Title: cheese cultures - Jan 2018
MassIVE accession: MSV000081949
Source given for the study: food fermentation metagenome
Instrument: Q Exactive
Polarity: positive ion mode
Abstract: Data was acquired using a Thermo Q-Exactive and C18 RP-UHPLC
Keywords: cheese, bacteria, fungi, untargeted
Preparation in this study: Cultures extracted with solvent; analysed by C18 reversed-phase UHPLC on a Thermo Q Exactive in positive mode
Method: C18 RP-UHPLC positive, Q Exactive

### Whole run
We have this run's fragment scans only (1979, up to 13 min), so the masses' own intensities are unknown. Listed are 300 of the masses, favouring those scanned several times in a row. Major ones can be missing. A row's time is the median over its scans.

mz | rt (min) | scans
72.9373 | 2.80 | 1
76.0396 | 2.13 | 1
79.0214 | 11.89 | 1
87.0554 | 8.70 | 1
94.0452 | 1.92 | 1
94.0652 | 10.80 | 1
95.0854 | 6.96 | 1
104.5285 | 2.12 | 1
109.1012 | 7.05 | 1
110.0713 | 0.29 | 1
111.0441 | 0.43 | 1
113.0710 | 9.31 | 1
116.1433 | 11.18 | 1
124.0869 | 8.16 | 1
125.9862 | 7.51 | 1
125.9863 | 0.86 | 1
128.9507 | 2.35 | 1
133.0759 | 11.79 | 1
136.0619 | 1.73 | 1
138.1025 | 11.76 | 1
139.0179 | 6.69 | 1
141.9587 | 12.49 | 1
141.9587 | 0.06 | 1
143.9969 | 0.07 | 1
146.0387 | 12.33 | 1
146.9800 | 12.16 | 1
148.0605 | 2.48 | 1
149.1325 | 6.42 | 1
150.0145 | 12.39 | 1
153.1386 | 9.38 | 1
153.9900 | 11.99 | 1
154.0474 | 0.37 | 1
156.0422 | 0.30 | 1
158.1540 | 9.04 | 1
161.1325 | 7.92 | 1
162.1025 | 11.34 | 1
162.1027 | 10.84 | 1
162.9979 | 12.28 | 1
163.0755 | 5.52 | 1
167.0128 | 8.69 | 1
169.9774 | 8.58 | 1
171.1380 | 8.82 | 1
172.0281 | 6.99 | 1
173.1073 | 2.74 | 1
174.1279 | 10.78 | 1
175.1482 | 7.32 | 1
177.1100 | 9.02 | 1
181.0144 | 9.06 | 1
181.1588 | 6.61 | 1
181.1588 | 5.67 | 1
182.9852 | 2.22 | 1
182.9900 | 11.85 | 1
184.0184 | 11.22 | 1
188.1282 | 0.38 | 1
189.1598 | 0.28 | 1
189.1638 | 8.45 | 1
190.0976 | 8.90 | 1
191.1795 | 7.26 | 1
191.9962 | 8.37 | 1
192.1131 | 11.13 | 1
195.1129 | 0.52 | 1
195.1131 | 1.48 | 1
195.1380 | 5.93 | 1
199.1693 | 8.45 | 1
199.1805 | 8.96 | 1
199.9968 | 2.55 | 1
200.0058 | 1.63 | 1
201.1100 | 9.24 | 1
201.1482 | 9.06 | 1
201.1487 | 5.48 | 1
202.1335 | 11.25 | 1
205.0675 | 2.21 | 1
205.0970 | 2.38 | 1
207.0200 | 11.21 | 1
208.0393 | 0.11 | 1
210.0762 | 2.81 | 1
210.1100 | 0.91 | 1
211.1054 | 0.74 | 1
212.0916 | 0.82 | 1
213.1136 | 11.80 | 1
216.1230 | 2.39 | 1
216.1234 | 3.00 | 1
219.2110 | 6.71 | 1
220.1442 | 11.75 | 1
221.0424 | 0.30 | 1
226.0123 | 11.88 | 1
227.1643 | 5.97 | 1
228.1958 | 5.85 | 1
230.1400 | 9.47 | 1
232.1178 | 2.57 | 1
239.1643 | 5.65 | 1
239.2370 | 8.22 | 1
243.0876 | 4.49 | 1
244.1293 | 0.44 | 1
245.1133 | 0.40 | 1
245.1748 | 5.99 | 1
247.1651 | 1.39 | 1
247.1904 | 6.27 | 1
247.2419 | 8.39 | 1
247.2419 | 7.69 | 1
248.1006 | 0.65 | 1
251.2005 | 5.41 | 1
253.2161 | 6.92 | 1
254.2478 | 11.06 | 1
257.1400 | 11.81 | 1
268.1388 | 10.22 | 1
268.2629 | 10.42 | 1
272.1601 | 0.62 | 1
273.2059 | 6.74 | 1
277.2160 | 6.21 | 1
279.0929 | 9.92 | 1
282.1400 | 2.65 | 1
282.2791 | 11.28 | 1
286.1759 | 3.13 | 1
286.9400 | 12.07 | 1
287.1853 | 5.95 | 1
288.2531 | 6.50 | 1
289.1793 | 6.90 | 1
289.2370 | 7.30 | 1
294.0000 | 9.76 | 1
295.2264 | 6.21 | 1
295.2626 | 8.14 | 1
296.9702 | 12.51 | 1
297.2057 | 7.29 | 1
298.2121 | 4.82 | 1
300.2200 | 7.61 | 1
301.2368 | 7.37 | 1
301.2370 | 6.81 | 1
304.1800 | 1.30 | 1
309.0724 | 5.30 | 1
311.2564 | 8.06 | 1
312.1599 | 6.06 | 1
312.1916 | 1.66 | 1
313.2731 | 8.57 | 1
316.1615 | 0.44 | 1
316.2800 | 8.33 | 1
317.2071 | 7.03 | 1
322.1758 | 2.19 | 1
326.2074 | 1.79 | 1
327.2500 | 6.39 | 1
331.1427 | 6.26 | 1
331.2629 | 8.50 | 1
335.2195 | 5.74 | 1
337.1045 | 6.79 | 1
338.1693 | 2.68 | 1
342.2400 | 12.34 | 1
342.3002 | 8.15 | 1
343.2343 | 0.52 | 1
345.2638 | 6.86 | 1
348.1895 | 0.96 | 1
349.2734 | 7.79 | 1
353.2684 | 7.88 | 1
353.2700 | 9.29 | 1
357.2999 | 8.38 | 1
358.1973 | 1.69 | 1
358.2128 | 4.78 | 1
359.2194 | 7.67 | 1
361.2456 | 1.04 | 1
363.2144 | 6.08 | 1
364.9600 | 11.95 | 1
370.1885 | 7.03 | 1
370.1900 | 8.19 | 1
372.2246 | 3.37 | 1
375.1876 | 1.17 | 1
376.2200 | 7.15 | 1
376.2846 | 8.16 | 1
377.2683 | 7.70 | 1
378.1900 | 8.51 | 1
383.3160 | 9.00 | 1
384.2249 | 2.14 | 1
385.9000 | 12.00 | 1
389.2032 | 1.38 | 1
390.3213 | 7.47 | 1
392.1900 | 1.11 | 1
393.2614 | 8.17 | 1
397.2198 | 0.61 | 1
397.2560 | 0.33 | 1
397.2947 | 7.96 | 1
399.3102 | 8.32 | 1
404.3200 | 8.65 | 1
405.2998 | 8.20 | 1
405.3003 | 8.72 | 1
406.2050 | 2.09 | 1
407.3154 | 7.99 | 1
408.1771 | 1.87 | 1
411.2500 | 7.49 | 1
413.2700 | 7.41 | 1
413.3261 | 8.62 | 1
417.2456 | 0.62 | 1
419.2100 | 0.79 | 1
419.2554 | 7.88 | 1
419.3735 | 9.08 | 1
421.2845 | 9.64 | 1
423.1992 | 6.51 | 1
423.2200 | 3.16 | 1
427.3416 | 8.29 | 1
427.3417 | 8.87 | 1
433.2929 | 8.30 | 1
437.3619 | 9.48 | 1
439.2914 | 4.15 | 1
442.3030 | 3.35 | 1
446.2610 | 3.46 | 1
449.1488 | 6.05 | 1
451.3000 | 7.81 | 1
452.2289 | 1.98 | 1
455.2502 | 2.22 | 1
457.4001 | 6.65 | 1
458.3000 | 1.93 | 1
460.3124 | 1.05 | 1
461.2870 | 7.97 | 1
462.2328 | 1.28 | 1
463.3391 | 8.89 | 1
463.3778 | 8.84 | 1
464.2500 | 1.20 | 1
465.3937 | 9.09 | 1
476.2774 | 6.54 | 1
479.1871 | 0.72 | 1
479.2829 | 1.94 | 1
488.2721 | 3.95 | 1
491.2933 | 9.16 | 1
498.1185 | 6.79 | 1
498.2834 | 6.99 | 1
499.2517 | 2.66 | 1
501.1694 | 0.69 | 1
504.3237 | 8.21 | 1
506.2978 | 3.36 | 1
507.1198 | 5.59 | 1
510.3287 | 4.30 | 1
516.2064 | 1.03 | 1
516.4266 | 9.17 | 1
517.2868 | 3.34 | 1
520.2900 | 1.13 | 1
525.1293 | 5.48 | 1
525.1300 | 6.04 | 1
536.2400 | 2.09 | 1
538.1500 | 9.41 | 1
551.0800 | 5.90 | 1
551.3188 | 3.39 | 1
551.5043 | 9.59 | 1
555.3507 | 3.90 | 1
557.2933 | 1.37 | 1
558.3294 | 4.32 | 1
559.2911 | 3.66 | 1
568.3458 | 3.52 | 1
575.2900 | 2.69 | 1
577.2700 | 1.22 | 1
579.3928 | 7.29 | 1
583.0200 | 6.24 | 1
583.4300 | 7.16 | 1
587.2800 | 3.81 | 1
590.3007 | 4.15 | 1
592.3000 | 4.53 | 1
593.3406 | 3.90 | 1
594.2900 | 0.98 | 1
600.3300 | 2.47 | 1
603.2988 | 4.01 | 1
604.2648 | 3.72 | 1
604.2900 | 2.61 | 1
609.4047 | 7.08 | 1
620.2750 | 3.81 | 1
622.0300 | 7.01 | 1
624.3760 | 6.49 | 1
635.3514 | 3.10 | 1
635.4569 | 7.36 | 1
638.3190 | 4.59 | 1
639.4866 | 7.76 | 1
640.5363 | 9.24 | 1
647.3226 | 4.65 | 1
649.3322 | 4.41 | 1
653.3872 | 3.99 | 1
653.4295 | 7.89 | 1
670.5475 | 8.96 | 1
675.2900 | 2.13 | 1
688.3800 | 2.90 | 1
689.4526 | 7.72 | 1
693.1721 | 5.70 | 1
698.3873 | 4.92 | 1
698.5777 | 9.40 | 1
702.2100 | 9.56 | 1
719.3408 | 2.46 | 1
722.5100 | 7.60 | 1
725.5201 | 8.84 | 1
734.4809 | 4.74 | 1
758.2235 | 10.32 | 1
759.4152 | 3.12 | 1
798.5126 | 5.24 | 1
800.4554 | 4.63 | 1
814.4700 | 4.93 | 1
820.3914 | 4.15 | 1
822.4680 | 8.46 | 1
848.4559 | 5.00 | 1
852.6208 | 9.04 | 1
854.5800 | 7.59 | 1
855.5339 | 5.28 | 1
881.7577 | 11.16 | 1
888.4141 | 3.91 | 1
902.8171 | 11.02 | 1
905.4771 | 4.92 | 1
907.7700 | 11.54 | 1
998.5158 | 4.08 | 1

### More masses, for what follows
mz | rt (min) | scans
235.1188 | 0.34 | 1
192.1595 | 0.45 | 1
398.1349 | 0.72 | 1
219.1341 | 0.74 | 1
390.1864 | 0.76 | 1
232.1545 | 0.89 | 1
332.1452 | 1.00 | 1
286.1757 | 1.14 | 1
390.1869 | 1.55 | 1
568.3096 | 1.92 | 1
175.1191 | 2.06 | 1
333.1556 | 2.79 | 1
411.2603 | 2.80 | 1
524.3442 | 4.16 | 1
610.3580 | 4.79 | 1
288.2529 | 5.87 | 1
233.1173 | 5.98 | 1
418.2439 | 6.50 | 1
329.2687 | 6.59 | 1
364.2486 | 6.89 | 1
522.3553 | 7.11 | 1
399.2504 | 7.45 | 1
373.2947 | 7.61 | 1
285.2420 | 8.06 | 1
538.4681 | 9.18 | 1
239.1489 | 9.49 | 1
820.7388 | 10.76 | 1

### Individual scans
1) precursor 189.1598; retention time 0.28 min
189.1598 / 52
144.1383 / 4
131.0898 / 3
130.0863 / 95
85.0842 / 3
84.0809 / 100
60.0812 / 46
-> C9H20N2O2, seen as [M+H]+. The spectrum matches Nepsilon,nepsilon,nepsilon-trimethyllysine, C(CC[N+](C)(C)C)CC(N)C(=O)[O-] (MSI level 2).
Assigned peaks:
60.0812 C3H10N+ protonated trimethylamine
84.0809 C5H10N+
130.0863 C6H12NO2+
144.1383 C8H18NO+
189.1598 C9H21N2O2+ (precursor)

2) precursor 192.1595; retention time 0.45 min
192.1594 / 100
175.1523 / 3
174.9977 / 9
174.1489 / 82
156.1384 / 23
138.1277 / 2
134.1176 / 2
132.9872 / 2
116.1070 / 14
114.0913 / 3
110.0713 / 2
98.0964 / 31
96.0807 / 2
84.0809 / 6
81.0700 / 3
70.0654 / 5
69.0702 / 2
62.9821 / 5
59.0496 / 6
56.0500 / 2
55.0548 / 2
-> Neutral formula C9H21NO3 ([M+H]+); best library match Triisopropanolamine, SMILES CC(O)CN(CC(C)O)CC(C)O.
Assigned peaks:
59.0496 C3H7O+
81.0700 C6H9+
96.0807 C6H10N+
98.0964 C6H12N+
114.0913 C6H12NO+
116.1070 C6H14NO+
138.1277 C9H16N+
156.1384 C9H18NO+
174.1489 C9H20NO2+
192.1594 C9H22NO3+ (precursor)

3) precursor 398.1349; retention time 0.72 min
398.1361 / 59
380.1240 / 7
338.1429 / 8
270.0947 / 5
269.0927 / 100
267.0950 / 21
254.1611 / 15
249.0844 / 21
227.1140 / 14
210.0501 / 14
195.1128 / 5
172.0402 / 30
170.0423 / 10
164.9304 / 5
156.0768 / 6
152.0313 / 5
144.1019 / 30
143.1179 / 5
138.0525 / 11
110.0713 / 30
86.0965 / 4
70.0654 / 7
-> Tentatively Glu-Pro-Met, CSCCC(NC(=O)C1CCCN1C(=O)C(N)CCC(=O)O)C(=O)O or a related isomer (C15H25N3O6S, [M+Na]+). Estimated probability 0.50.
Assigned peaks:
70.0654 C4H8N+
86.0965 C5H12N+
110.0713 C5H8N3+
138.0525 C5H9NNaO2+
143.1179 C7H15N2O+
144.1019 C7H14NO2+
152.0313 C5H7NNaO3+
156.0768 C6H10N3O2+
170.0423 C5H9NNaO4+
195.1128 C10H15N2O2+
249.0844 C10H14N2NaO4+
267.0950 C10H16N2NaO5+
269.0927 C10H18N2NaO3S+
380.1240 C15H23N3NaO5S+
398.1361 C15H25N3NaO6S+ (precursor)

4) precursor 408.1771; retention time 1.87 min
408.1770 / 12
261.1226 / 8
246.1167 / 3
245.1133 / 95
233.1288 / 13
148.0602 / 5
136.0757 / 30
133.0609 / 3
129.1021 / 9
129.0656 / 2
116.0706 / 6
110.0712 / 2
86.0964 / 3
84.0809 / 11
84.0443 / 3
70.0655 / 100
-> Tentatively Tyr-Pro-Glu, NC(Cc1ccc(O)cc1)C(=O)N1CCCC1C(=O)NC(CCC(=O)O)C(=O)O or a related isomer (C19H25N3O7, [M+H]+). Estimated probability 0.53.
Assigned peaks:
70.0655 C4H8N+
84.0809 C5H10N+
116.0706 C5H10NO2+
129.1021 C6H13N2O+
136.0757 C8H10NO+
148.0602 C5H10NO4+
233.1288 C13H17N2O2+
245.1133 C10H17N2O5+
261.1226 C14H17N2O3+
408.1770 C19H26N3O7+ (precursor)
Candidates for C19H25N3O7 [M+H]+, with the chance of each:
0.45 Tyr-Pro-Glu, NC(Cc1ccc(O)cc1)C(=O)N1CCCC1C(=O)NC(CCC(=O)O)C(=O)O
0.55 other

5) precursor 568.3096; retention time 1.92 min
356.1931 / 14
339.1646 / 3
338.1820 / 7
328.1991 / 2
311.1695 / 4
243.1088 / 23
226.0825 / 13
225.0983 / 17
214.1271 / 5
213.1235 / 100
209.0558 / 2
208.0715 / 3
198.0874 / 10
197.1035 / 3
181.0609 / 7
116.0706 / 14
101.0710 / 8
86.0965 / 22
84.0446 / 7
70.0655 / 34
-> Tentatively CCC(C)C(NC(=O)C(CC(N)=O)NC(=O)C(N)CCC(N)=O)C(=O)N1CCCC1C(=O)N1CCCC1C(=O)O or a related isomer (C25H41N7O8, [M+H]+). Estimated probability 0.52.
Assigned peaks:
70.0655 C4H8N+
84.0446 C4H6NO+
86.0965 C5H12N+
101.0710 C4H9N2O+
116.0706 C5H10NO2+
181.0609 C8H9N2O3+
198.0874 C8H12N3O3+
213.1235 C10H17N2O3+
225.0983 C9H13N4O3+
226.0825 C9H12N3O4+
243.1088 C9H15N4O4+
356.1931 C15H26N5O5+
Candidates for C25H41N7O8 [M+H]+, with the chance of each:
0.17 CCC(C)C(NC(=O)C(CC(N)=O)NC(=O)C(N)CCC(N)=O)C(=O)N1CCCC1C(=O)N1CCCC1C(=O)O
0.04 CC(C)CC(NC(=O)C(CC(N)=O)NC(=O)C(N)CCC(N)=O)C(=O)N1CCCC1C(=O)N1CCCC1C(=O)O (in silico)
0.79 other

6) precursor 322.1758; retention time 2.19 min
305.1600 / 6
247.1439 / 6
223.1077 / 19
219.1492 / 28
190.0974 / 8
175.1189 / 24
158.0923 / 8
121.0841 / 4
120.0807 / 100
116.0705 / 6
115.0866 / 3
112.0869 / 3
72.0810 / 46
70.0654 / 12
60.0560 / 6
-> Tentatively Val-Phe-Gly, CC(C)C(N)C(=O)NC(Cc1ccccc1)C(=O)NCC(=O)O or a related isomer (C16H23N3O4, [M+H]+). Estimated probability 0.54.
Assigned peaks:
70.0654 C4H8N+
72.0810 C4H10N+
116.0705 C5H10NO2+
120.0807 C8H10N+
158.0923 C6H12N3O2+
190.0974 C10H12N3O+
219.1492 C13H19N2O+
223.1077 C11H15N2O3+
247.1439 C14H19N2O2+

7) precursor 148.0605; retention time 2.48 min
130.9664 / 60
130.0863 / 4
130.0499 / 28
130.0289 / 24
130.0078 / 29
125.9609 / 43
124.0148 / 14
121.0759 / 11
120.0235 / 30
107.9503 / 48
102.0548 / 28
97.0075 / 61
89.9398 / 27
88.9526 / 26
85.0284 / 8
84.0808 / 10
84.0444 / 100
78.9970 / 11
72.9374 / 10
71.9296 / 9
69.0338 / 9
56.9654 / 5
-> Tentatively glutamic acid, NC(CCC(=O)O)C(=O)O or a related isomer (C5H9NO4, [M+H]+). Some main peaks are unassigned, so the spectrum may be mixed.

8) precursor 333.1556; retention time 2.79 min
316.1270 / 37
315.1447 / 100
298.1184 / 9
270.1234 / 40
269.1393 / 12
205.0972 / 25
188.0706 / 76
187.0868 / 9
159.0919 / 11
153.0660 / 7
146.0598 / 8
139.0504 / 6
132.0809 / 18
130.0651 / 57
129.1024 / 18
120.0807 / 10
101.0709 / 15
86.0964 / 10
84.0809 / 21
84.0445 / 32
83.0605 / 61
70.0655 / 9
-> Tentatively Glutaminyl-tryptophan, NC(=O)CCC(N)C(=O)NC(Cc1c[nH]c2ccccc12)C(=O)O or a related isomer (C16H20N4O4, [M+H]+). Estimated probability 0.65.
Assigned peaks:
70.0655 C4H8N+
83.0605 C4H7N2+
84.0445 C4H6NO+
84.0809 C5H10N+
86.0964 C5H12N+
101.0709 C4H9N2O+
120.0807 C8H10N+
129.1024 C6H13N2O+
130.0651 C9H8N+
132.0809 C9H10N+
139.0504 C6H7N2O2+
146.0598 C9H8NO+
153.0660 C7H9N2O2+
159.0919 C10H11N2+
187.0868 C11H11N2O+
188.0706 C11H10NO2+
205.0972 C11H13N2O2+
269.1393 C15H17N4O+
270.1234 C15H16N3O2+
298.1184 C16H16N3O3+
315.1447 C16H19N4O3+

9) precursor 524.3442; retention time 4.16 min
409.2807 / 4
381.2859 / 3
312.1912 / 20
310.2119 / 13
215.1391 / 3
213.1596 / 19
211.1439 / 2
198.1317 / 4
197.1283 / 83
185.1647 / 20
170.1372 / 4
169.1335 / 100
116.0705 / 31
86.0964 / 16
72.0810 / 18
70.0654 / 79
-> Tentatively CC(C)CC(NC(=O)C(N)C(C)C)C(=O)N1CCCC1C(=O)NC(C(=O)N1CCCC1C(=O)O)C(C)C or a related isomer (C26H45N5O6, [M+H]+). Estimated probability 0.61. Class: Polypeptides.
Assigned peaks:
70.0654 C4H8N+
72.0810 C4H10N+
86.0964 C5H12N+
116.0705 C5H10NO2+
169.1335 C9H17N2O+
185.1647 C10H21N2O+
197.1283 C10H17N2O2+
213.1596 C11H21N2O2+
310.2119 C16H28N3O3+
312.1912 C15H26N3O4+

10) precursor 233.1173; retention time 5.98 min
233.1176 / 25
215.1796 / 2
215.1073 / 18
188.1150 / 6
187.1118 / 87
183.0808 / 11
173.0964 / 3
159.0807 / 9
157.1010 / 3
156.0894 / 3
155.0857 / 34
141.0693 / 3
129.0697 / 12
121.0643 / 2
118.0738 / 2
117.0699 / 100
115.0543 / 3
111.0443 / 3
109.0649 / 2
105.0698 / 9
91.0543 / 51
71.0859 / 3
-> [M+H]+, C14H16O3, COC1=CC(=O)OC(CCc2ccccc2)C1, Dihydrokavain [level 2].
Assigned peaks:
91.0543 C7H7+ benzyl/tropylium
105.0698 C8H9+ (piece *CCc1ccccc1)
109.0649 C7H9O+
111.0443 C6H7O2+
115.0543 C9H7+
117.0699 C9H9+
121.0643 C8H9O+
129.0697 C10H9+
141.0693 C11H9+
155.0857 C12H11+
157.1010 C12H13+
159.0807 C11H11O+
173.0964 C12H13O+
183.0808 C13H11O+
187.1118 C13H15O+
215.1073 C14H15O2+
233.1176 C14H17O3+ (precursor)

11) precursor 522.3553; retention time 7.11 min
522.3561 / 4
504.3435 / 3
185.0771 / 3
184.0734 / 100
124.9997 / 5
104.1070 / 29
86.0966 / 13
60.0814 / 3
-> Level 3: LPC 18:1 | C26H52NO7P | [M+H]+.
Assigned peaks:
86.0966 C5H12N+
104.1070 C5H14NO+
124.9997 C2H6O4P+
184.0734 C5H15NO4P+
522.3561 C26H53NO7P+ (precursor)

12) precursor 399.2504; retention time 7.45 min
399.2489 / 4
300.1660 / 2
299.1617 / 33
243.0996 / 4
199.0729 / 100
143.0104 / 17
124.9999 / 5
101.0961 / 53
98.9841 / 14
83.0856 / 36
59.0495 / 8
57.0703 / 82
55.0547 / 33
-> Tri(butoxyethyl)phosphate, CCCCOCCOP(=O)(OCCOCCCC)OCCOCCCC; C18H39O7P, [M+H]+. No standard was run. Estimated probability 0.97.
Assigned peaks:
55.0547 C4H7+
57.0703 C4H9+ (piece *CCCC)
59.0495 C3H7O+
83.0856 C6H11+
98.9841 H4O4P+
101.0961 C6H13O+ (piece *CCOCCCC)
124.9999 C2H6O4P+
143.0104 C2H8O5P+
199.0729 C6H16O5P+
243.0996 C8H20O6P+
299.1617 C12H28O6P+ (piece *OP(=O)(OCCOCCCC)OCCOCCCC)
399.2489 C18H40O7P+ (precursor)
Candidates for C18H39O7P [M+H]+, with the chance of each:
0.97 Tri(butoxyethyl)phosphate, CCCCOCCOP(=O)(OCCOCCCC)OCCOCCCC
0.03 other

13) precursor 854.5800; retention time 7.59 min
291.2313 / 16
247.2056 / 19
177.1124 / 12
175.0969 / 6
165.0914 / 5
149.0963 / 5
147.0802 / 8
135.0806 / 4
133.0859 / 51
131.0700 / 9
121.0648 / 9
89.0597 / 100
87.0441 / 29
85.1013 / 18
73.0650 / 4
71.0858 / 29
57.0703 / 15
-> Tentatively CCCCCCCCCc1ccc(OCCOCCOCCOCCOCCOCCOCCOCCOCCOCCOCCOCCOCCOCCO)cc1 or a related isomer (C43H80O15, [M+NH4]+). Estimated probability 0.52.
Assigned peaks:
57.0703 C4H9+
71.0858 C5H11+
85.1013 C6H13+
87.0441 C4H7O2+
89.0597 C4H9O2+
121.0648 C8H9O+
131.0700 C6H11O3+
133.0859 C6H13O3+
147.0802 C10H11O+
149.0963 C10H13O+
165.0914 C10H13O2+
175.0969 C8H15O4+
177.1124 C8H17O4+
247.2056 C17H27O+
291.2313 C19H31O2+
Candidates for C43H80O15 [M+NH4]+, with the chance of each:
0.33 CCCCCCCCCc1ccc(OCCOCCOCCOCCOCCOCCOCCOCCOCCOCCOCCOCCOCCOCCO)cc1
0.06 CCC(C)CCC(CC)c1ccc(OCCOCCOCCOCCOCCOCCOCCOCCOCCOCCOCCOCCOCCOCCO)cc1
0.04 CCCCCCC(C)(C)c1ccc(OCCOCCOCCOCCOCCOCCOCCOCCOCCOCCOCCOCCOCCOCCO)cc1
0.57 other

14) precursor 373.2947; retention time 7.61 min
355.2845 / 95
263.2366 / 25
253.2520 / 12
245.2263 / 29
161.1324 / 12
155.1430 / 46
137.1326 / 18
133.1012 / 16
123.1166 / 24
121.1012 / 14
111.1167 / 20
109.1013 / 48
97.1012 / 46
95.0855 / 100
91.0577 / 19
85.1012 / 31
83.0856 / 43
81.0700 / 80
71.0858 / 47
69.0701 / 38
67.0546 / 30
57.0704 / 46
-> Lipid MG 18:1;O (C21H40O5, [M+H]+); chains and positions are not fixed. Estimated probability 0.91.
Assigned peaks:
57.0704 C4H9+
67.0546 C5H7+
69.0701 C5H9+
71.0858 C5H11+
81.0700 C6H9+
83.0856 C6H11+
85.1012 C6H13+
95.0855 C7H11+
97.1012 C7H13+
109.1013 C8H13+
111.1167 C8H15+
121.1012 C9H13+
123.1166 C9H15+
133.1012 C10H13+
137.1326 C10H17+
155.1430 C10H19O+
161.1324 C12H17+
245.2263 C18H29+
253.2520 C17H33O+
263.2366 C18H31O+
355.2845 C21H39O4+

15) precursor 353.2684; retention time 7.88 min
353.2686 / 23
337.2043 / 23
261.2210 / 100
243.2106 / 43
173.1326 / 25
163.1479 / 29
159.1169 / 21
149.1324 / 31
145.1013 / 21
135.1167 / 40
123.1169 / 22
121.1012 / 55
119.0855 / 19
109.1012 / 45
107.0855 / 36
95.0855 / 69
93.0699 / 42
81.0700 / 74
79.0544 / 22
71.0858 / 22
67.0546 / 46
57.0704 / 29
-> Lipid MG 18:3 (C21H36O4, [M+H]+); chains and positions are not fixed. Estimated probability 0.93.
Assigned peaks:
57.0704 C4H9+
67.0546 C5H7+
71.0858 C5H11+
79.0544 C6H7+
81.0700 C6H9+
93.0699 C7H9+
95.0855 C7H11+
107.0855 C8H11+
109.1012 C8H13+
119.0855 C9H11+
121.1012 C9H13+
123.1169 C9H15+
135.1167 C10H15+
145.1013 C11H13+
149.1324 C11H17+
159.1169 C12H15+
163.1479 C12H19+
173.1326 C13H17+
243.2106 C18H27+
261.2210 C18H29O+
353.2686 C21H37O4+ (precursor)

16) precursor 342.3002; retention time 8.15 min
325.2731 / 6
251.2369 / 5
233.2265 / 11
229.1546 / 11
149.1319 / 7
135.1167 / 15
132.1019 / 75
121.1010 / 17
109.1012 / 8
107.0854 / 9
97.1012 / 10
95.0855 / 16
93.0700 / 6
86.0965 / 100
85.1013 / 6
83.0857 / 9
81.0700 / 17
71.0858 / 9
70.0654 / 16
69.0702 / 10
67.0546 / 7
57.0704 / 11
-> [M+H]+ of C20H39NO3. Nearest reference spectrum Leu-C14:0, CCCCCCCCCCCCCC(=O)NC(CC(C)C)C(=O)O; the fit is partial, so an isomer is as likely. Branching and double-bond position are not determined by this spectrum.
Assigned peaks:
57.0704 C4H9+
67.0546 C5H7+
69.0702 C5H9+
71.0858 C5H11+
81.0700 C6H9+
83.0857 C6H11+
85.1013 C6H13+
86.0965 C5H12N+
95.0855 C7H11+
97.1012 C7H13+
109.1012 C8H13+
132.1019 C6H14NO2+

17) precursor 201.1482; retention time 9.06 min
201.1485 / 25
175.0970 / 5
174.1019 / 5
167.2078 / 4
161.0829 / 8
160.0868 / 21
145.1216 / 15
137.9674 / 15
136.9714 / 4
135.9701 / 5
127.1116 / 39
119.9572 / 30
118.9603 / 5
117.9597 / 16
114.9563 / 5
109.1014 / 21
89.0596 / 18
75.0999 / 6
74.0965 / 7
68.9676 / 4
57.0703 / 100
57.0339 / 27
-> A weak lead: MG 8:0, C11H22O4, [M+H-H2O]+. Estimated probability 0.57.
Assigned peaks:
57.0339 C3H5O+
57.0703 C4H9+
109.1014 C8H13+
127.1116 C8H15O+
145.1216 C8H17O2+
201.1485 C11H21O3+ (precursor)

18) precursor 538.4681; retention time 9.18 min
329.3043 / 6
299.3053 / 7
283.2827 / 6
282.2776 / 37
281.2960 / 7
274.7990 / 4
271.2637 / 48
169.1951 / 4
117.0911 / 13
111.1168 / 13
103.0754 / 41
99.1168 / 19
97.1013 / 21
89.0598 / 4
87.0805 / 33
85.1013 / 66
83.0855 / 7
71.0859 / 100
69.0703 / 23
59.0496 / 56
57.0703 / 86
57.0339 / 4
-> Tentatively CCCCCCCCCCCCCOCC(C)OCC(C)OCC(C)OCC(C)OCCOCCO or a related isomer (C29H60O7, [M+NH4]+). Estimated probability 0.51.
Assigned peaks:
57.0339 C3H5O+
57.0703 C4H9+
59.0496 C3H7O+
69.0703 C5H9+
71.0859 C5H11+
83.0855 C6H11+
85.1013 C6H13+
87.0805 C5H11O+
97.1013 C7H13+
99.1168 C7H15+
103.0754 C5H11O2+
111.1168 C8H15+
117.0911 C6H13O2+
169.1951 C12H25+
271.2637 C17H35O2+

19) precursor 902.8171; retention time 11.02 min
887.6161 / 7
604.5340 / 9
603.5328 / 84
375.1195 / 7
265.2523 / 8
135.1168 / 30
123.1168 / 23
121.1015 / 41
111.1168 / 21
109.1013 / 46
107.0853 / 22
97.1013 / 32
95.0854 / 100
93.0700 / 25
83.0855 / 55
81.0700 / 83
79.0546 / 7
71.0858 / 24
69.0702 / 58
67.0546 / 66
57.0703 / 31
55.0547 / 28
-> Lipid: TG 54:3 (C57H104O6, [M+NH4]+).
Assigned peaks:
55.0547 C4H7+
57.0703 C4H9+
67.0546 C5H7+
69.0702 C5H9+
71.0858 C5H11+
79.0546 C6H7+
81.0700 C6H9+
83.0855 C6H11+
93.0700 C7H9+
95.0854 C7H11+
97.1013 C7H13+
107.0853 C8H11+
109.1013 C8H13+
111.1168 C8H15+
121.1015 C9H13+
123.1168 C9H15+
135.1168 C10H15+
265.2523 C18H33O+
603.5328 C39H71O4+

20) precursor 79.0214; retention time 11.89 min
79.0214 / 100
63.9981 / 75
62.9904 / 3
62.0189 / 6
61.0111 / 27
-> Dimethyl sulfoxide, C[S+](C)[O-]; C2H6OS, [M+H]+. No standard was run. Estimated probability 0.90.
Assigned peaks:
61.0111 C2H5S+
79.0214 C2H7OS+ (precursor)
Candidates for C2H6OS [M+H]+, with the chance of each:
0.90 Dimethyl sulfoxide, C[S+](C)[O-]
0.10 other

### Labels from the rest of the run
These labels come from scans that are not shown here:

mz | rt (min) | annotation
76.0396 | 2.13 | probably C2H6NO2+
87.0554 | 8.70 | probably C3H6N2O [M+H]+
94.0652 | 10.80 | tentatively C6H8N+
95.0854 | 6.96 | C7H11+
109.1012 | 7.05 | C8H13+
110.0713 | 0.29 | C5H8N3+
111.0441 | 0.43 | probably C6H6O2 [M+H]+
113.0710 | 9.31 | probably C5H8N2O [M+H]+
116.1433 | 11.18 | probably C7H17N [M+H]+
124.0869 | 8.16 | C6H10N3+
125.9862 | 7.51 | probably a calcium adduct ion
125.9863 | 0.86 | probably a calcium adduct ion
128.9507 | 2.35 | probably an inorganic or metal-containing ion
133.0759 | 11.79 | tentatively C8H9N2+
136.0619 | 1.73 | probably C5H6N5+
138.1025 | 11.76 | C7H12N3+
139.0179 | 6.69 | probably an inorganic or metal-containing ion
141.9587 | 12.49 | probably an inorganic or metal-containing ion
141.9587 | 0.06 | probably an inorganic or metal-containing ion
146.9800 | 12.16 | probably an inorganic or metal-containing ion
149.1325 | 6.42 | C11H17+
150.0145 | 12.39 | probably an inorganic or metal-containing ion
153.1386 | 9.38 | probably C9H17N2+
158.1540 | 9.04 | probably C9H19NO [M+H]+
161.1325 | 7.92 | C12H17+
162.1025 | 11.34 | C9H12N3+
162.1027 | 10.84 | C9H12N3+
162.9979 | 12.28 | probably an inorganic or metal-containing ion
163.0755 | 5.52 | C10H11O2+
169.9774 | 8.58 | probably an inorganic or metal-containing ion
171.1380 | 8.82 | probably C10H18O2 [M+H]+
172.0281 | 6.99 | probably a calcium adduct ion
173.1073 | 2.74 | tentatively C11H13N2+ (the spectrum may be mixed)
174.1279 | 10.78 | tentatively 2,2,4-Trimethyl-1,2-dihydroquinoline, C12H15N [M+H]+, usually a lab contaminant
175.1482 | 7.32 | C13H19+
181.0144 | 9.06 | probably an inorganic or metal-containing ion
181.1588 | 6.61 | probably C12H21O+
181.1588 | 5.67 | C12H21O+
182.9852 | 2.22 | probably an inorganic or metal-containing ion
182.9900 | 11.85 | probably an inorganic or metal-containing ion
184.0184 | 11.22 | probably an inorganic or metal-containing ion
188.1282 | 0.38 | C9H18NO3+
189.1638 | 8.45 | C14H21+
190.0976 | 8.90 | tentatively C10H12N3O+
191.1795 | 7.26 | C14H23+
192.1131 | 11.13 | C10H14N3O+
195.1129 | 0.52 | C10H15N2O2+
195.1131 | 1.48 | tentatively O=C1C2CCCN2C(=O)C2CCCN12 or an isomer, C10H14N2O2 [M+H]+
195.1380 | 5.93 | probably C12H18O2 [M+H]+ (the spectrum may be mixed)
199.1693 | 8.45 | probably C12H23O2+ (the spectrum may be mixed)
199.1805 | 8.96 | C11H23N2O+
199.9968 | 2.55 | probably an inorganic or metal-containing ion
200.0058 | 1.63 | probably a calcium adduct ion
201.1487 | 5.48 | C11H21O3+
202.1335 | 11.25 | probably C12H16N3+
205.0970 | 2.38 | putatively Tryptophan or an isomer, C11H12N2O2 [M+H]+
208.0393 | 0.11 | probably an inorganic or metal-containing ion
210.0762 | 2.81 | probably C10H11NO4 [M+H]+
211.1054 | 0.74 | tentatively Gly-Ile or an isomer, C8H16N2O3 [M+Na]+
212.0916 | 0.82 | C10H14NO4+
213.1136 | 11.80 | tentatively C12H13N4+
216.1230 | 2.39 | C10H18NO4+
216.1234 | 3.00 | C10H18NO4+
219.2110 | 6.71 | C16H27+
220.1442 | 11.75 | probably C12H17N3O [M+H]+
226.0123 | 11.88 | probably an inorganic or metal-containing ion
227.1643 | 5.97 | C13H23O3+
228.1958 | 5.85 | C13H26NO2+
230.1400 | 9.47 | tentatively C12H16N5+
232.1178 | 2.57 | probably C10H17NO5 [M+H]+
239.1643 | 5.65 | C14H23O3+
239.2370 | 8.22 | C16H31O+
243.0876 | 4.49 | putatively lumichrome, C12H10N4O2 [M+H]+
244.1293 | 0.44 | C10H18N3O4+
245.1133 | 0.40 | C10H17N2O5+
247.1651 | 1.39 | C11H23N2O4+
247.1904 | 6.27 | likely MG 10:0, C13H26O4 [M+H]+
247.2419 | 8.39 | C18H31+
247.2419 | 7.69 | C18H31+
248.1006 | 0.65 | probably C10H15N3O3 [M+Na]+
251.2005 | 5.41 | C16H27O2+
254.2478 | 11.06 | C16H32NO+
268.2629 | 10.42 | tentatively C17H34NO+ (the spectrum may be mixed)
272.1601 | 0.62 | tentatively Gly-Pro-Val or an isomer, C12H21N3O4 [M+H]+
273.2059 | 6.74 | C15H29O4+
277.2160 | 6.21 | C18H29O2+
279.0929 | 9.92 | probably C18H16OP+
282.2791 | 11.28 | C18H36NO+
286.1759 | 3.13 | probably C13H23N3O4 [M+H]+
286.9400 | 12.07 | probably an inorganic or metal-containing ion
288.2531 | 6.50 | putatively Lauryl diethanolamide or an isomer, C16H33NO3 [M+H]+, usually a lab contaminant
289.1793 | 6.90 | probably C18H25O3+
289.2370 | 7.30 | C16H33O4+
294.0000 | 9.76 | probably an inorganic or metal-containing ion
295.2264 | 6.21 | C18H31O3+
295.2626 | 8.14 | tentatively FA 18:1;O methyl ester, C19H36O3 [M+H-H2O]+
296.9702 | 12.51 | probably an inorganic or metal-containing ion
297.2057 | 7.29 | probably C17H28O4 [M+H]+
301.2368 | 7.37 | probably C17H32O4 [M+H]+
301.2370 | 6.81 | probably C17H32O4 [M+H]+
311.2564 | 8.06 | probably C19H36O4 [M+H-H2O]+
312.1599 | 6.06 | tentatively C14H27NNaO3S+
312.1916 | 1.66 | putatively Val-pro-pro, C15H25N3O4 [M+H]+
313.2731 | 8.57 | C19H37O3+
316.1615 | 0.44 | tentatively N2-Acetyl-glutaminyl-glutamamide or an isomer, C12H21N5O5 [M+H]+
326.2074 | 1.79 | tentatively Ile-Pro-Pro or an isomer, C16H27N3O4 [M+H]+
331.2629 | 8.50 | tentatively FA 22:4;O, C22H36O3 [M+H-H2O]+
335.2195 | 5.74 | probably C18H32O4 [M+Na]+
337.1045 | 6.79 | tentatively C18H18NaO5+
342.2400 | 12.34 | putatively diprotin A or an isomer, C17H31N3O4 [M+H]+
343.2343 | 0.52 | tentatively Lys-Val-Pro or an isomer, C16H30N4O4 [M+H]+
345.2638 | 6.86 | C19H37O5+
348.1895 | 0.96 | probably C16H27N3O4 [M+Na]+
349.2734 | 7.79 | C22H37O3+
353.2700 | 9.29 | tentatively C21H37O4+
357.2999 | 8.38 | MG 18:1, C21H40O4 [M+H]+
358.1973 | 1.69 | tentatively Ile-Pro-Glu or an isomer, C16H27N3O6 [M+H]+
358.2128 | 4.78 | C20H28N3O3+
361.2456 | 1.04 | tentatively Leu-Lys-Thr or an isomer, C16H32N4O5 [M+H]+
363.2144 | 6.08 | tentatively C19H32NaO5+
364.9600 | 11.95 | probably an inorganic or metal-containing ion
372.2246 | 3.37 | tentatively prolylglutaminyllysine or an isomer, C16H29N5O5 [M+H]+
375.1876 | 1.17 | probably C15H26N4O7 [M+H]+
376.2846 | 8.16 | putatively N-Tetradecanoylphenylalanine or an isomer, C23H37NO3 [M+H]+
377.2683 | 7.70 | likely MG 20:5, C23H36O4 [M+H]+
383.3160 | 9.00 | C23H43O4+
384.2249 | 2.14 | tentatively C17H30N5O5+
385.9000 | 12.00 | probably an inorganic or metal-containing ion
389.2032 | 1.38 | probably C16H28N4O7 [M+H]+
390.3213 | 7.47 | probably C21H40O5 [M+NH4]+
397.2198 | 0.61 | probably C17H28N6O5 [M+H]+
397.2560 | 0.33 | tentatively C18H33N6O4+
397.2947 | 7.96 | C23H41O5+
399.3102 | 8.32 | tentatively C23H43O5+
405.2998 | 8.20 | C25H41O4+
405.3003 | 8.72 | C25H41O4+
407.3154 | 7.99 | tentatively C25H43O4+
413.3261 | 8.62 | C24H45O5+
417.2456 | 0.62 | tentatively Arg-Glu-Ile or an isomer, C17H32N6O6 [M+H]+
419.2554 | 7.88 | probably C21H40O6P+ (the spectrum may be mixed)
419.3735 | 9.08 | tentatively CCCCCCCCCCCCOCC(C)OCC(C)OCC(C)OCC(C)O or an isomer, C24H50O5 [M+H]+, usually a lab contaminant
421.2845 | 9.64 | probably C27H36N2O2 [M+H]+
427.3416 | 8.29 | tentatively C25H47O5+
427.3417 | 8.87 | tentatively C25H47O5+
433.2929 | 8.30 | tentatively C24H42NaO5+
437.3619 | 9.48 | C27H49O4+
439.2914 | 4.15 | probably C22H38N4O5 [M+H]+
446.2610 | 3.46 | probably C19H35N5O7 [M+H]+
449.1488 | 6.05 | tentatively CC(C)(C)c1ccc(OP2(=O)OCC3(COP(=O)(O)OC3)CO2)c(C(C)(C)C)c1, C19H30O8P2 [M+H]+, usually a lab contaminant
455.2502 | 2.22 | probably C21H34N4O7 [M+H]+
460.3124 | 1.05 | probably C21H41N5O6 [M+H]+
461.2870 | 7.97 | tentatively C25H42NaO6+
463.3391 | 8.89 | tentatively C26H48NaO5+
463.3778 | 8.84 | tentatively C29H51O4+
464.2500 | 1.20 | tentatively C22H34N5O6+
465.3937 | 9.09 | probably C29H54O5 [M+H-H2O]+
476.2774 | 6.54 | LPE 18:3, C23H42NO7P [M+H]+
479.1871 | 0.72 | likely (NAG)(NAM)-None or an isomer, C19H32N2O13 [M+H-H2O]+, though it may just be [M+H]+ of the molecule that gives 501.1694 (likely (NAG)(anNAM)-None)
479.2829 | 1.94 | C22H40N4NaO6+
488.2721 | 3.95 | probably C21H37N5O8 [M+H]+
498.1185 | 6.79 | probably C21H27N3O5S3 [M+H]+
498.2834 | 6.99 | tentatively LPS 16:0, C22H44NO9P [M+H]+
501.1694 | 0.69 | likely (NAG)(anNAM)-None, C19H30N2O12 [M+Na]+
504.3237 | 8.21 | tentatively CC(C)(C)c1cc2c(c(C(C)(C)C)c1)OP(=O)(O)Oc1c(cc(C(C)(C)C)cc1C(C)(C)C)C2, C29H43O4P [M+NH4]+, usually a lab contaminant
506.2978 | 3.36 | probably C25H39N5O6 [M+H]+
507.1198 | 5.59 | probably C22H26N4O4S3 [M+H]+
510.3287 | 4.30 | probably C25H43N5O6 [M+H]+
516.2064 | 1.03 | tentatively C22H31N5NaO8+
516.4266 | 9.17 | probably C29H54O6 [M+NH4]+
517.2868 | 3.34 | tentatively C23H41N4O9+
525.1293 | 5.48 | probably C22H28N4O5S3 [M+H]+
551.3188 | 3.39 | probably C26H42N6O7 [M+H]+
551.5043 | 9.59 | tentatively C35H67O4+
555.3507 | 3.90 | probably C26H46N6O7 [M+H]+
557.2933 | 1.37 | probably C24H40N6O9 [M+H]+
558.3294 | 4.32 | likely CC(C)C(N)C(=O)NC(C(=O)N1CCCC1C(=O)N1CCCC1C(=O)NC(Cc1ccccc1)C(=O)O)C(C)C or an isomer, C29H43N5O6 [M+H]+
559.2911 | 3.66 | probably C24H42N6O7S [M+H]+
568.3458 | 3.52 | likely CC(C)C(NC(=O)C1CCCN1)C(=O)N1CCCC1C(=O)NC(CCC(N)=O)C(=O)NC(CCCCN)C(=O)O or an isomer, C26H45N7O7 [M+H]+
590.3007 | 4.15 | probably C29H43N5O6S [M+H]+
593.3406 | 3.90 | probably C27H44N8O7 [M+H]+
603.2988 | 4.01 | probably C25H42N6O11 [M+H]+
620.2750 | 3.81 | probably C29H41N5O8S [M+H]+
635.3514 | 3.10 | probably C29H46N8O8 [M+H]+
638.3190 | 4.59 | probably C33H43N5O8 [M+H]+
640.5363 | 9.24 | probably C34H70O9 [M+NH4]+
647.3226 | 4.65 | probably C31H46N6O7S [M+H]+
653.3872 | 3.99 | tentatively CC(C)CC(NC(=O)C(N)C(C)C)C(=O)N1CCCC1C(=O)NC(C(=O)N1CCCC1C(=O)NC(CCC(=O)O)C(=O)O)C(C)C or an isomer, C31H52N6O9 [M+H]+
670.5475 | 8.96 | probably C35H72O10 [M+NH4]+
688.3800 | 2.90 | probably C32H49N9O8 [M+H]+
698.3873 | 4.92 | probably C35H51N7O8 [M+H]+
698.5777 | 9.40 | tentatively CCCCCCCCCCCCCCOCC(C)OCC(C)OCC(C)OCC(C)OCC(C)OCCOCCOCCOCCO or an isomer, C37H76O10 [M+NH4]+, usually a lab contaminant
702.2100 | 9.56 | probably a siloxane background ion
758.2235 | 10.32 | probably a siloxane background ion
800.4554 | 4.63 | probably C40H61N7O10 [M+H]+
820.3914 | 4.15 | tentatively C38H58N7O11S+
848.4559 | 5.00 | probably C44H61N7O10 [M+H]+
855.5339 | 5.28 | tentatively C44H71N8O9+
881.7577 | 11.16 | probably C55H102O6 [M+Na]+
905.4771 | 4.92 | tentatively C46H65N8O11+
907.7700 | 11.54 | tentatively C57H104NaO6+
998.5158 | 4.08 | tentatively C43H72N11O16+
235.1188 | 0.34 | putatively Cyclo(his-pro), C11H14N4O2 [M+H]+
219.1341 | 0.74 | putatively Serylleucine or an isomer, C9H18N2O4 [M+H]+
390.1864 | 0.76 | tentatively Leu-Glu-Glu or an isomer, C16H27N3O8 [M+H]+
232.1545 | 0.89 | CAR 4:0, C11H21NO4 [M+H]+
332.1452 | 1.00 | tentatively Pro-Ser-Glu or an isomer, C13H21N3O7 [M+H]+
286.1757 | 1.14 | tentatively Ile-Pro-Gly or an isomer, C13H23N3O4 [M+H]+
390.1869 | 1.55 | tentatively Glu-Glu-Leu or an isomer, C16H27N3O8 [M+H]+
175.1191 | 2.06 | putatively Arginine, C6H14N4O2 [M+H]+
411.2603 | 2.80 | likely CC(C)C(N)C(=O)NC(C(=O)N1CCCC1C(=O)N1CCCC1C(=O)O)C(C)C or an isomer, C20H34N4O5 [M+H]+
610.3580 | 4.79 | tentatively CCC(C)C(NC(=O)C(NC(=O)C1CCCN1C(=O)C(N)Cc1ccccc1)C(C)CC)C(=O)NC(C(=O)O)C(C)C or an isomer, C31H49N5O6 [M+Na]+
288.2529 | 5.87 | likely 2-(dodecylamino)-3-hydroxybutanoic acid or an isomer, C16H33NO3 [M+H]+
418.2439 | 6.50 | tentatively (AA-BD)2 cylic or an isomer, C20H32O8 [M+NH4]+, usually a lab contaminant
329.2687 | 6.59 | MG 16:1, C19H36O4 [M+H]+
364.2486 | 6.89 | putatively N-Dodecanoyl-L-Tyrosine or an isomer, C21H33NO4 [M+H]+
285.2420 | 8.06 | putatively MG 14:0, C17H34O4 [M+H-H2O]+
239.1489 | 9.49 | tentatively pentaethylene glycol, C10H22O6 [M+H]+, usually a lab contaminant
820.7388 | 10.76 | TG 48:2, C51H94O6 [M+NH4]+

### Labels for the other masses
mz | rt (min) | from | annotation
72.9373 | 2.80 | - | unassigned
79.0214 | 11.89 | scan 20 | Dimethyl sulfoxide, C2H6OS [M+H]+, usually a lab contaminant
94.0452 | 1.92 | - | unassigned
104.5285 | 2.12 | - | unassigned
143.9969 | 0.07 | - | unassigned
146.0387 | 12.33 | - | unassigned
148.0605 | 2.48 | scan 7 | tentatively glutamic acid or an isomer, C5H9NO4 [M+H]+ (the spectrum may be mixed)
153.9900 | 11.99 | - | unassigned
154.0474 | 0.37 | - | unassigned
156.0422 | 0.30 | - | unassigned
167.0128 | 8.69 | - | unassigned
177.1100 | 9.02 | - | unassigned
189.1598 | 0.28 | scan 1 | putatively Nepsilon,nepsilon,nepsilon-trimethyllysine, C9H20N2O2 [M+H]+
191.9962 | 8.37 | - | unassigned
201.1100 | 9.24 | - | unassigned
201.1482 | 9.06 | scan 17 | tentatively MG 8:0, C11H22O4 [M+H-H2O]+
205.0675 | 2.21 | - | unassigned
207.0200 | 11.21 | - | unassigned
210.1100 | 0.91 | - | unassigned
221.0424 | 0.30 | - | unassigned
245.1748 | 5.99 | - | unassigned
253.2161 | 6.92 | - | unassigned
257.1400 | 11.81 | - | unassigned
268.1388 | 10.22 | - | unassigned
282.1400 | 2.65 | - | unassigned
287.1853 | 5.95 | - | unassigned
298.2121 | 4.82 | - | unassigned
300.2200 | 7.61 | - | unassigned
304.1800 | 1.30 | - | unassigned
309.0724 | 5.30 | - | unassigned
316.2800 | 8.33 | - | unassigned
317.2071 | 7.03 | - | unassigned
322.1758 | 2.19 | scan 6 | tentatively Val-Phe-Gly or an isomer, C16H23N3O4 [M+H]+
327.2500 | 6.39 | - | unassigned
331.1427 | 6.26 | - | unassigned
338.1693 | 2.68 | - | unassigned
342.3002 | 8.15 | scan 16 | tentatively Leu-C14:0 or an isomer, C20H39NO3 [M+H]+
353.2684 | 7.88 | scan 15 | MG 18:3, C21H36O4 [M+H]+
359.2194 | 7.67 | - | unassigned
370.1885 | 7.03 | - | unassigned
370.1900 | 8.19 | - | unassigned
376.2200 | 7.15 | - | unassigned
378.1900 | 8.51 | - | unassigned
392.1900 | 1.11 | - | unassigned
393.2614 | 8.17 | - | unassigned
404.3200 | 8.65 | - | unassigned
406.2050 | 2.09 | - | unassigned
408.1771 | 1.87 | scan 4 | tentatively Tyr-Pro-Glu or an isomer, C19H25N3O7 [M+H]+
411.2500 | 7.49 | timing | probably [M+K]+ of the molecule that gives 390.3213 (C21H40O5)
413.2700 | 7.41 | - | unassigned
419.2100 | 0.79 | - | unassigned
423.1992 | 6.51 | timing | probably [M+Na]+ of the molecule that gives 418.2439 (tentatively (AA-BD)2 cylic or an isomer), usually a lab contaminant
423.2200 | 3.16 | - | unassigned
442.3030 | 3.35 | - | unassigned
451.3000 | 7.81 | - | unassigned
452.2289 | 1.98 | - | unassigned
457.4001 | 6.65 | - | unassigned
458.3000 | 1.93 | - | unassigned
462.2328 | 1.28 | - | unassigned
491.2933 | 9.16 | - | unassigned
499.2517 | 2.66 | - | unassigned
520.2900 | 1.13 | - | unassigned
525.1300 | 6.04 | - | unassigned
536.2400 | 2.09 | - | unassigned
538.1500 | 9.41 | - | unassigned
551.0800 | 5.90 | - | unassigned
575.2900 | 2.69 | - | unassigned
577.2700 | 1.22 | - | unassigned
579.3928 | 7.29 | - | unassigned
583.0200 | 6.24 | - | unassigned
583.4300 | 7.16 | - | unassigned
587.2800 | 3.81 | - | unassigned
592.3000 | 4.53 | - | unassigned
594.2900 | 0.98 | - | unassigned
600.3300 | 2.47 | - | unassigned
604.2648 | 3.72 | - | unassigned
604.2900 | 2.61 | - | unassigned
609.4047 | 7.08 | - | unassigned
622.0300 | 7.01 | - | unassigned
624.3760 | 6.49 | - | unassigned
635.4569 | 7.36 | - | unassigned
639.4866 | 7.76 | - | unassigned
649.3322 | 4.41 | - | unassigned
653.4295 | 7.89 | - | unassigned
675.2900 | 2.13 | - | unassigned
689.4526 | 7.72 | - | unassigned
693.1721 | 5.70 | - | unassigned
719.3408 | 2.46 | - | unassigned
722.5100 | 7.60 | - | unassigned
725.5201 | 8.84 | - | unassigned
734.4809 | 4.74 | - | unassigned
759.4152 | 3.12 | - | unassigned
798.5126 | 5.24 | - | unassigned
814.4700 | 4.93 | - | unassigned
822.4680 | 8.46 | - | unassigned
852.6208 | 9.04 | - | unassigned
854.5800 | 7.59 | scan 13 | tentatively CCCCCCCCCc1ccc(OCCOCCOCCOCCOCCOCCOCCOCCOCCOCCOCCOCCOCCOCCO)cc1 or an isomer, C43H80O15 [M+NH4]+, usually a lab contaminant
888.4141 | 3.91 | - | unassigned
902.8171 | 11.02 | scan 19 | TG 54:3, C57H104O6 [M+NH4]+
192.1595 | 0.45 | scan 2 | putatively Triisopropanolamine, C9H21NO3 [M+H]+, usually a lab contaminant
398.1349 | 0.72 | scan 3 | tentatively Glu-Pro-Met or an isomer, C15H25N3O6S [M+Na]+
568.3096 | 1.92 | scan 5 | tentatively CCC(C)C(NC(=O)C(CC(N)=O)NC(=O)C(N)CCC(N)=O)C(=O)N1CCCC1C(=O)N1CCCC1C(=O)O or an isomer, C25H41N7O8 [M+H]+
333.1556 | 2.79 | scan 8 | tentatively Glutaminyl-tryptophan or an isomer, C16H20N4O4 [M+H]+
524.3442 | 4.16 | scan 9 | tentatively CC(C)CC(NC(=O)C(N)C(C)C)C(=O)N1CCCC1C(=O)NC(C(=O)N1CCCC1C(=O)O)C(C)C or an isomer, C26H45N5O6 [M+H]+
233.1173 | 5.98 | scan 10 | putatively Dihydrokavain, C14H16O3 [M+H]+
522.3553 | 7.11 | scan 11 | LPC 18:1, C26H52NO7P [M+H]+
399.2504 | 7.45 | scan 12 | Tri(butoxyethyl)phosphate, C18H39O7P [M+H]+, usually a lab contaminant
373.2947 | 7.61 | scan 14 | MG 18:1;O, C21H40O5 [M+H]+
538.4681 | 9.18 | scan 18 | tentatively CCCCCCCCCCCCCOCC(C)OCC(C)OCC(C)OCC(C)OCCOCCO or an isomer, C29H60O7 [M+NH4]+, usually a lab contaminant

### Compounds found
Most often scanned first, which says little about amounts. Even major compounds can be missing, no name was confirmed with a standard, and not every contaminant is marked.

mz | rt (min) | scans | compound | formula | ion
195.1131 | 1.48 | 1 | tentatively O=C1C2CCCN2C(=O)C2CCCN12 or an isomer | C10H14N2O2 | [M+H]+
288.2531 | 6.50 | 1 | putatively Lauryl diethanolamide or an isomer, usually a lab contaminant | C16H33NO3 | [M+H]+
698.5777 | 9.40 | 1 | tentatively CCCCCCCCCCCCCCOCC(C)OCC(C)OCC(C)OCC(C)OCC(C)OCCOCCOCCOCCO or an isomer, usually a lab contaminant | C37H76O10 | [M+NH4]+
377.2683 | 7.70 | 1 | likely MG 20:5 | C23H36O4 | [M+H]+
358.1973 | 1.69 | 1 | tentatively Ile-Pro-Glu or an isomer | C16H27N3O6 | [M+H]+
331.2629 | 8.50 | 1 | tentatively FA 22:4;O | C22H36O3 | [M+H-H2O]+
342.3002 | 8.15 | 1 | tentatively Leu-C14:0 or an isomer | C20H39NO3 | [M+H]+
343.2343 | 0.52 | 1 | tentatively Lys-Val-Pro or an isomer | C16H30N4O4 | [M+H]+
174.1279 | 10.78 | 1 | tentatively 2,2,4-Trimethyl-1,2-dihydroquinoline, usually a lab contaminant | C12H15N | [M+H]+
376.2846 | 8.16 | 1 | putatively N-Tetradecanoylphenylalanine or an isomer | C23H37NO3 | [M+H]+
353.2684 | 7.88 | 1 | MG 18:3 | C21H36O4 | [M+H]+
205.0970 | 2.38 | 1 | putatively Tryptophan or an isomer | C11H12N2O2 | [M+H]+
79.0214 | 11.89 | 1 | Dimethyl sulfoxide, usually a lab contaminant | C2H6OS | [M+H]+
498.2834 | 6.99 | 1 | tentatively LPS 16:0 | C22H44NO9P | [M+H]+
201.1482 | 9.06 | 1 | tentatively MG 8:0 | C11H22O4 | [M+H-H2O]+
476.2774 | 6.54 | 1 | LPE 18:3 | C23H42NO7P | [M+H]+
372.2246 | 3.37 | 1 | tentatively prolylglutaminyllysine or an isomer | C16H29N5O5 | [M+H]+
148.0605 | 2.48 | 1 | tentatively glutamic acid or an isomer (the spectrum may be mixed) | C5H9NO4 | [M+H]+
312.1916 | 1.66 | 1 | putatively Val-pro-pro | C15H25N3O4 | [M+H]+
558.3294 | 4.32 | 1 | likely CC(C)C(N)C(=O)NC(C(=O)N1CCCC1C(=O)N1CCCC1C(=O)NC(Cc1ccccc1)C(=O)O)C(C)C or an isomer | C29H43N5O6 | [M+H]+
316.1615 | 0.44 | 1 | tentatively N2-Acetyl-glutaminyl-glutamamide or an isomer | C12H21N5O5 | [M+H]+
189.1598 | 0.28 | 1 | putatively Nepsilon,nepsilon,nepsilon-trimethyllysine | C9H20N2O2 | [M+H]+
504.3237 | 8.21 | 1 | tentatively CC(C)(C)c1cc2c(c(C(C)(C)C)c1)OP(=O)(O)Oc1c(cc(C(C)(C)C)cc1C(C)(C)C)C2, usually a lab contaminant | C29H43O4P | [M+NH4]+
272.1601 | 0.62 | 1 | tentatively Gly-Pro-Val or an isomer | C12H21N3O4 | [M+H]+
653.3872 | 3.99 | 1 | tentatively CC(C)CC(NC(=O)C(N)C(C)C)C(=O)N1CCCC1C(=O)NC(C(=O)N1CCCC1C(=O)NC(CCC(=O)O)C(=O)O)C(C)C or an isomer | C31H52N6O9 | [M+H]+
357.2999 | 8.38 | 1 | MG 18:1 | C21H40O4 | [M+H]+
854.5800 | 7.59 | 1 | tentatively CCCCCCCCCc1ccc(OCCOCCOCCOCCOCCOCCOCCOCCOCCOCCOCCOCCOCCOCCO)cc1 or an isomer, usually a lab contaminant | C43H80O15 | [M+NH4]+
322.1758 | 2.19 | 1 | tentatively Val-Phe-Gly or an isomer | C16H23N3O4 | [M+H]+
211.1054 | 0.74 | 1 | tentatively Gly-Ile or an isomer | C8H16N2O3 | [M+Na]+
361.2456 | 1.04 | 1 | tentatively Leu-Lys-Thr or an isomer | C16H32N4O5 | [M+H]+
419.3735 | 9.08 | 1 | tentatively CCCCCCCCCCCCOCC(C)OCC(C)OCC(C)OCC(C)O or an isomer, usually a lab contaminant | C24H50O5 | [M+H]+
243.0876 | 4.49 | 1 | putatively lumichrome | C12H10N4O2 | [M+H]+
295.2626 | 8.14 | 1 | tentatively FA 18:1;O methyl ester | C19H36O3 | [M+H-H2O]+
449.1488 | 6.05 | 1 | tentatively CC(C)(C)c1ccc(OP2(=O)OCC3(COP(=O)(O)OC3)CO2)c(C(C)(C)C)c1, usually a lab contaminant | C19H30O8P2 | [M+H]+
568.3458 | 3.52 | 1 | likely CC(C)C(NC(=O)C1CCCN1)C(=O)N1CCCC1C(=O)NC(CCC(N)=O)C(=O)NC(CCCCN)C(=O)O or an isomer | C26H45N7O7 | [M+H]+
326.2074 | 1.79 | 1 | tentatively Ile-Pro-Pro or an isomer | C16H27N3O4 | [M+H]+
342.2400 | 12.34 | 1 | putatively diprotin A or an isomer | C17H31N3O4 | [M+H]+
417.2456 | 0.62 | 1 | tentatively Arg-Glu-Ile or an isomer | C17H32N6O6 | [M+H]+
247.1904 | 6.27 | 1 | likely MG 10:0 | C13H26O4 | [M+H]+
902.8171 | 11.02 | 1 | TG 54:3 | C57H104O6 | [M+NH4]+
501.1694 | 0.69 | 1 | likely (NAG)(anNAM)-None | C19H30N2O12 | [M+Na]+
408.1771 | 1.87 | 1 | tentatively Tyr-Pro-Glu or an isomer | C19H25N3O7 | [M+H]+
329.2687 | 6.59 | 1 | MG 16:1 | C19H36O4 | [M+H]+
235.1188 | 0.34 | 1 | putatively Cyclo(his-pro) | C11H14N4O2 | [M+H]+
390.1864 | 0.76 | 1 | tentatively Leu-Glu-Glu or an isomer | C16H27N3O8 | [M+H]+
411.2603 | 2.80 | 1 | likely CC(C)C(N)C(=O)NC(C(=O)N1CCCC1C(=O)N1CCCC1C(=O)O)C(C)C or an isomer | C20H34N4O5 | [M+H]+
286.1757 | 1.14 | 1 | tentatively Ile-Pro-Gly or an isomer | C13H23N3O4 | [M+H]+
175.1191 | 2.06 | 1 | putatively Arginine | C6H14N4O2 | [M+H]+
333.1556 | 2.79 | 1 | tentatively Glutaminyl-tryptophan or an isomer | C16H20N4O4 | [M+H]+
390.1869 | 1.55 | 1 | tentatively Glu-Glu-Leu or an isomer | C16H27N3O8 | [M+H]+
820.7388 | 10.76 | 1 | TG 48:2 | C51H94O6 | [M+NH4]+
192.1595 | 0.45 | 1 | putatively Triisopropanolamine, usually a lab contaminant | C9H21NO3 | [M+H]+
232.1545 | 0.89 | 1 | CAR 4:0 | C11H21NO4 | [M+H]+
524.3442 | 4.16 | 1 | tentatively CC(C)CC(NC(=O)C(N)C(C)C)C(=O)N1CCCC1C(=O)NC(C(=O)N1CCCC1C(=O)O)C(C)C or an isomer | C26H45N5O6 | [M+H]+
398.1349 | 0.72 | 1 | tentatively Glu-Pro-Met or an isomer | C15H25N3O6S | [M+Na]+
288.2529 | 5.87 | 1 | likely 2-(dodecylamino)-3-hydroxybutanoic acid or an isomer | C16H33NO3 | [M+H]+
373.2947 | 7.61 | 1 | MG 18:1;O | C21H40O5 | [M+H]+
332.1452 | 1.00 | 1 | tentatively Pro-Ser-Glu or an isomer | C13H21N3O7 | [M+H]+
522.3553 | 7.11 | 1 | LPC 18:1 | C26H52NO7P | [M+H]+
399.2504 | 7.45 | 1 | Tri(butoxyethyl)phosphate, usually a lab contaminant | C18H39O7P | [M+H]+
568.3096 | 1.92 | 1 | tentatively CCC(C)C(NC(=O)C(CC(N)=O)NC(=O)C(N)CCC(N)=O)C(=O)N1CCCC1C(=O)N1CCCC1C(=O)O or an isomer | C25H41N7O8 | [M+H]+
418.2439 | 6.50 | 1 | tentatively (AA-BD)2 cylic or an isomer, usually a lab contaminant | C20H32O8 | [M+NH4]+
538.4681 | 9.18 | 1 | tentatively CCCCCCCCCCCCCOCC(C)OCC(C)OCC(C)OCC(C)OCCOCCO or an isomer, usually a lab contaminant | C29H60O7 | [M+NH4]+
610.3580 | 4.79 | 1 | tentatively CCC(C)C(NC(=O)C(NC(=O)C1CCCN1C(=O)C(N)Cc1ccccc1)C(C)CC)C(=O)NC(C(=O)O)C(C)C or an isomer | C31H49N5O6 | [M+Na]+
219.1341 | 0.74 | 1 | putatively Serylleucine or an isomer | C9H18N2O4 | [M+H]+
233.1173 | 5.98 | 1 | putatively Dihydrokavain | C14H16O3 | [M+H]+
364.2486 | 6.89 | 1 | putatively N-Dodecanoyl-L-Tyrosine or an isomer | C21H33NO4 | [M+H]+
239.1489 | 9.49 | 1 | tentatively pentaethylene glycol, usually a lab contaminant | C10H22O6 | [M+H]+
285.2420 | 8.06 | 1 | putatively MG 14:0 | C17H34O4 | [M+H-H2O]+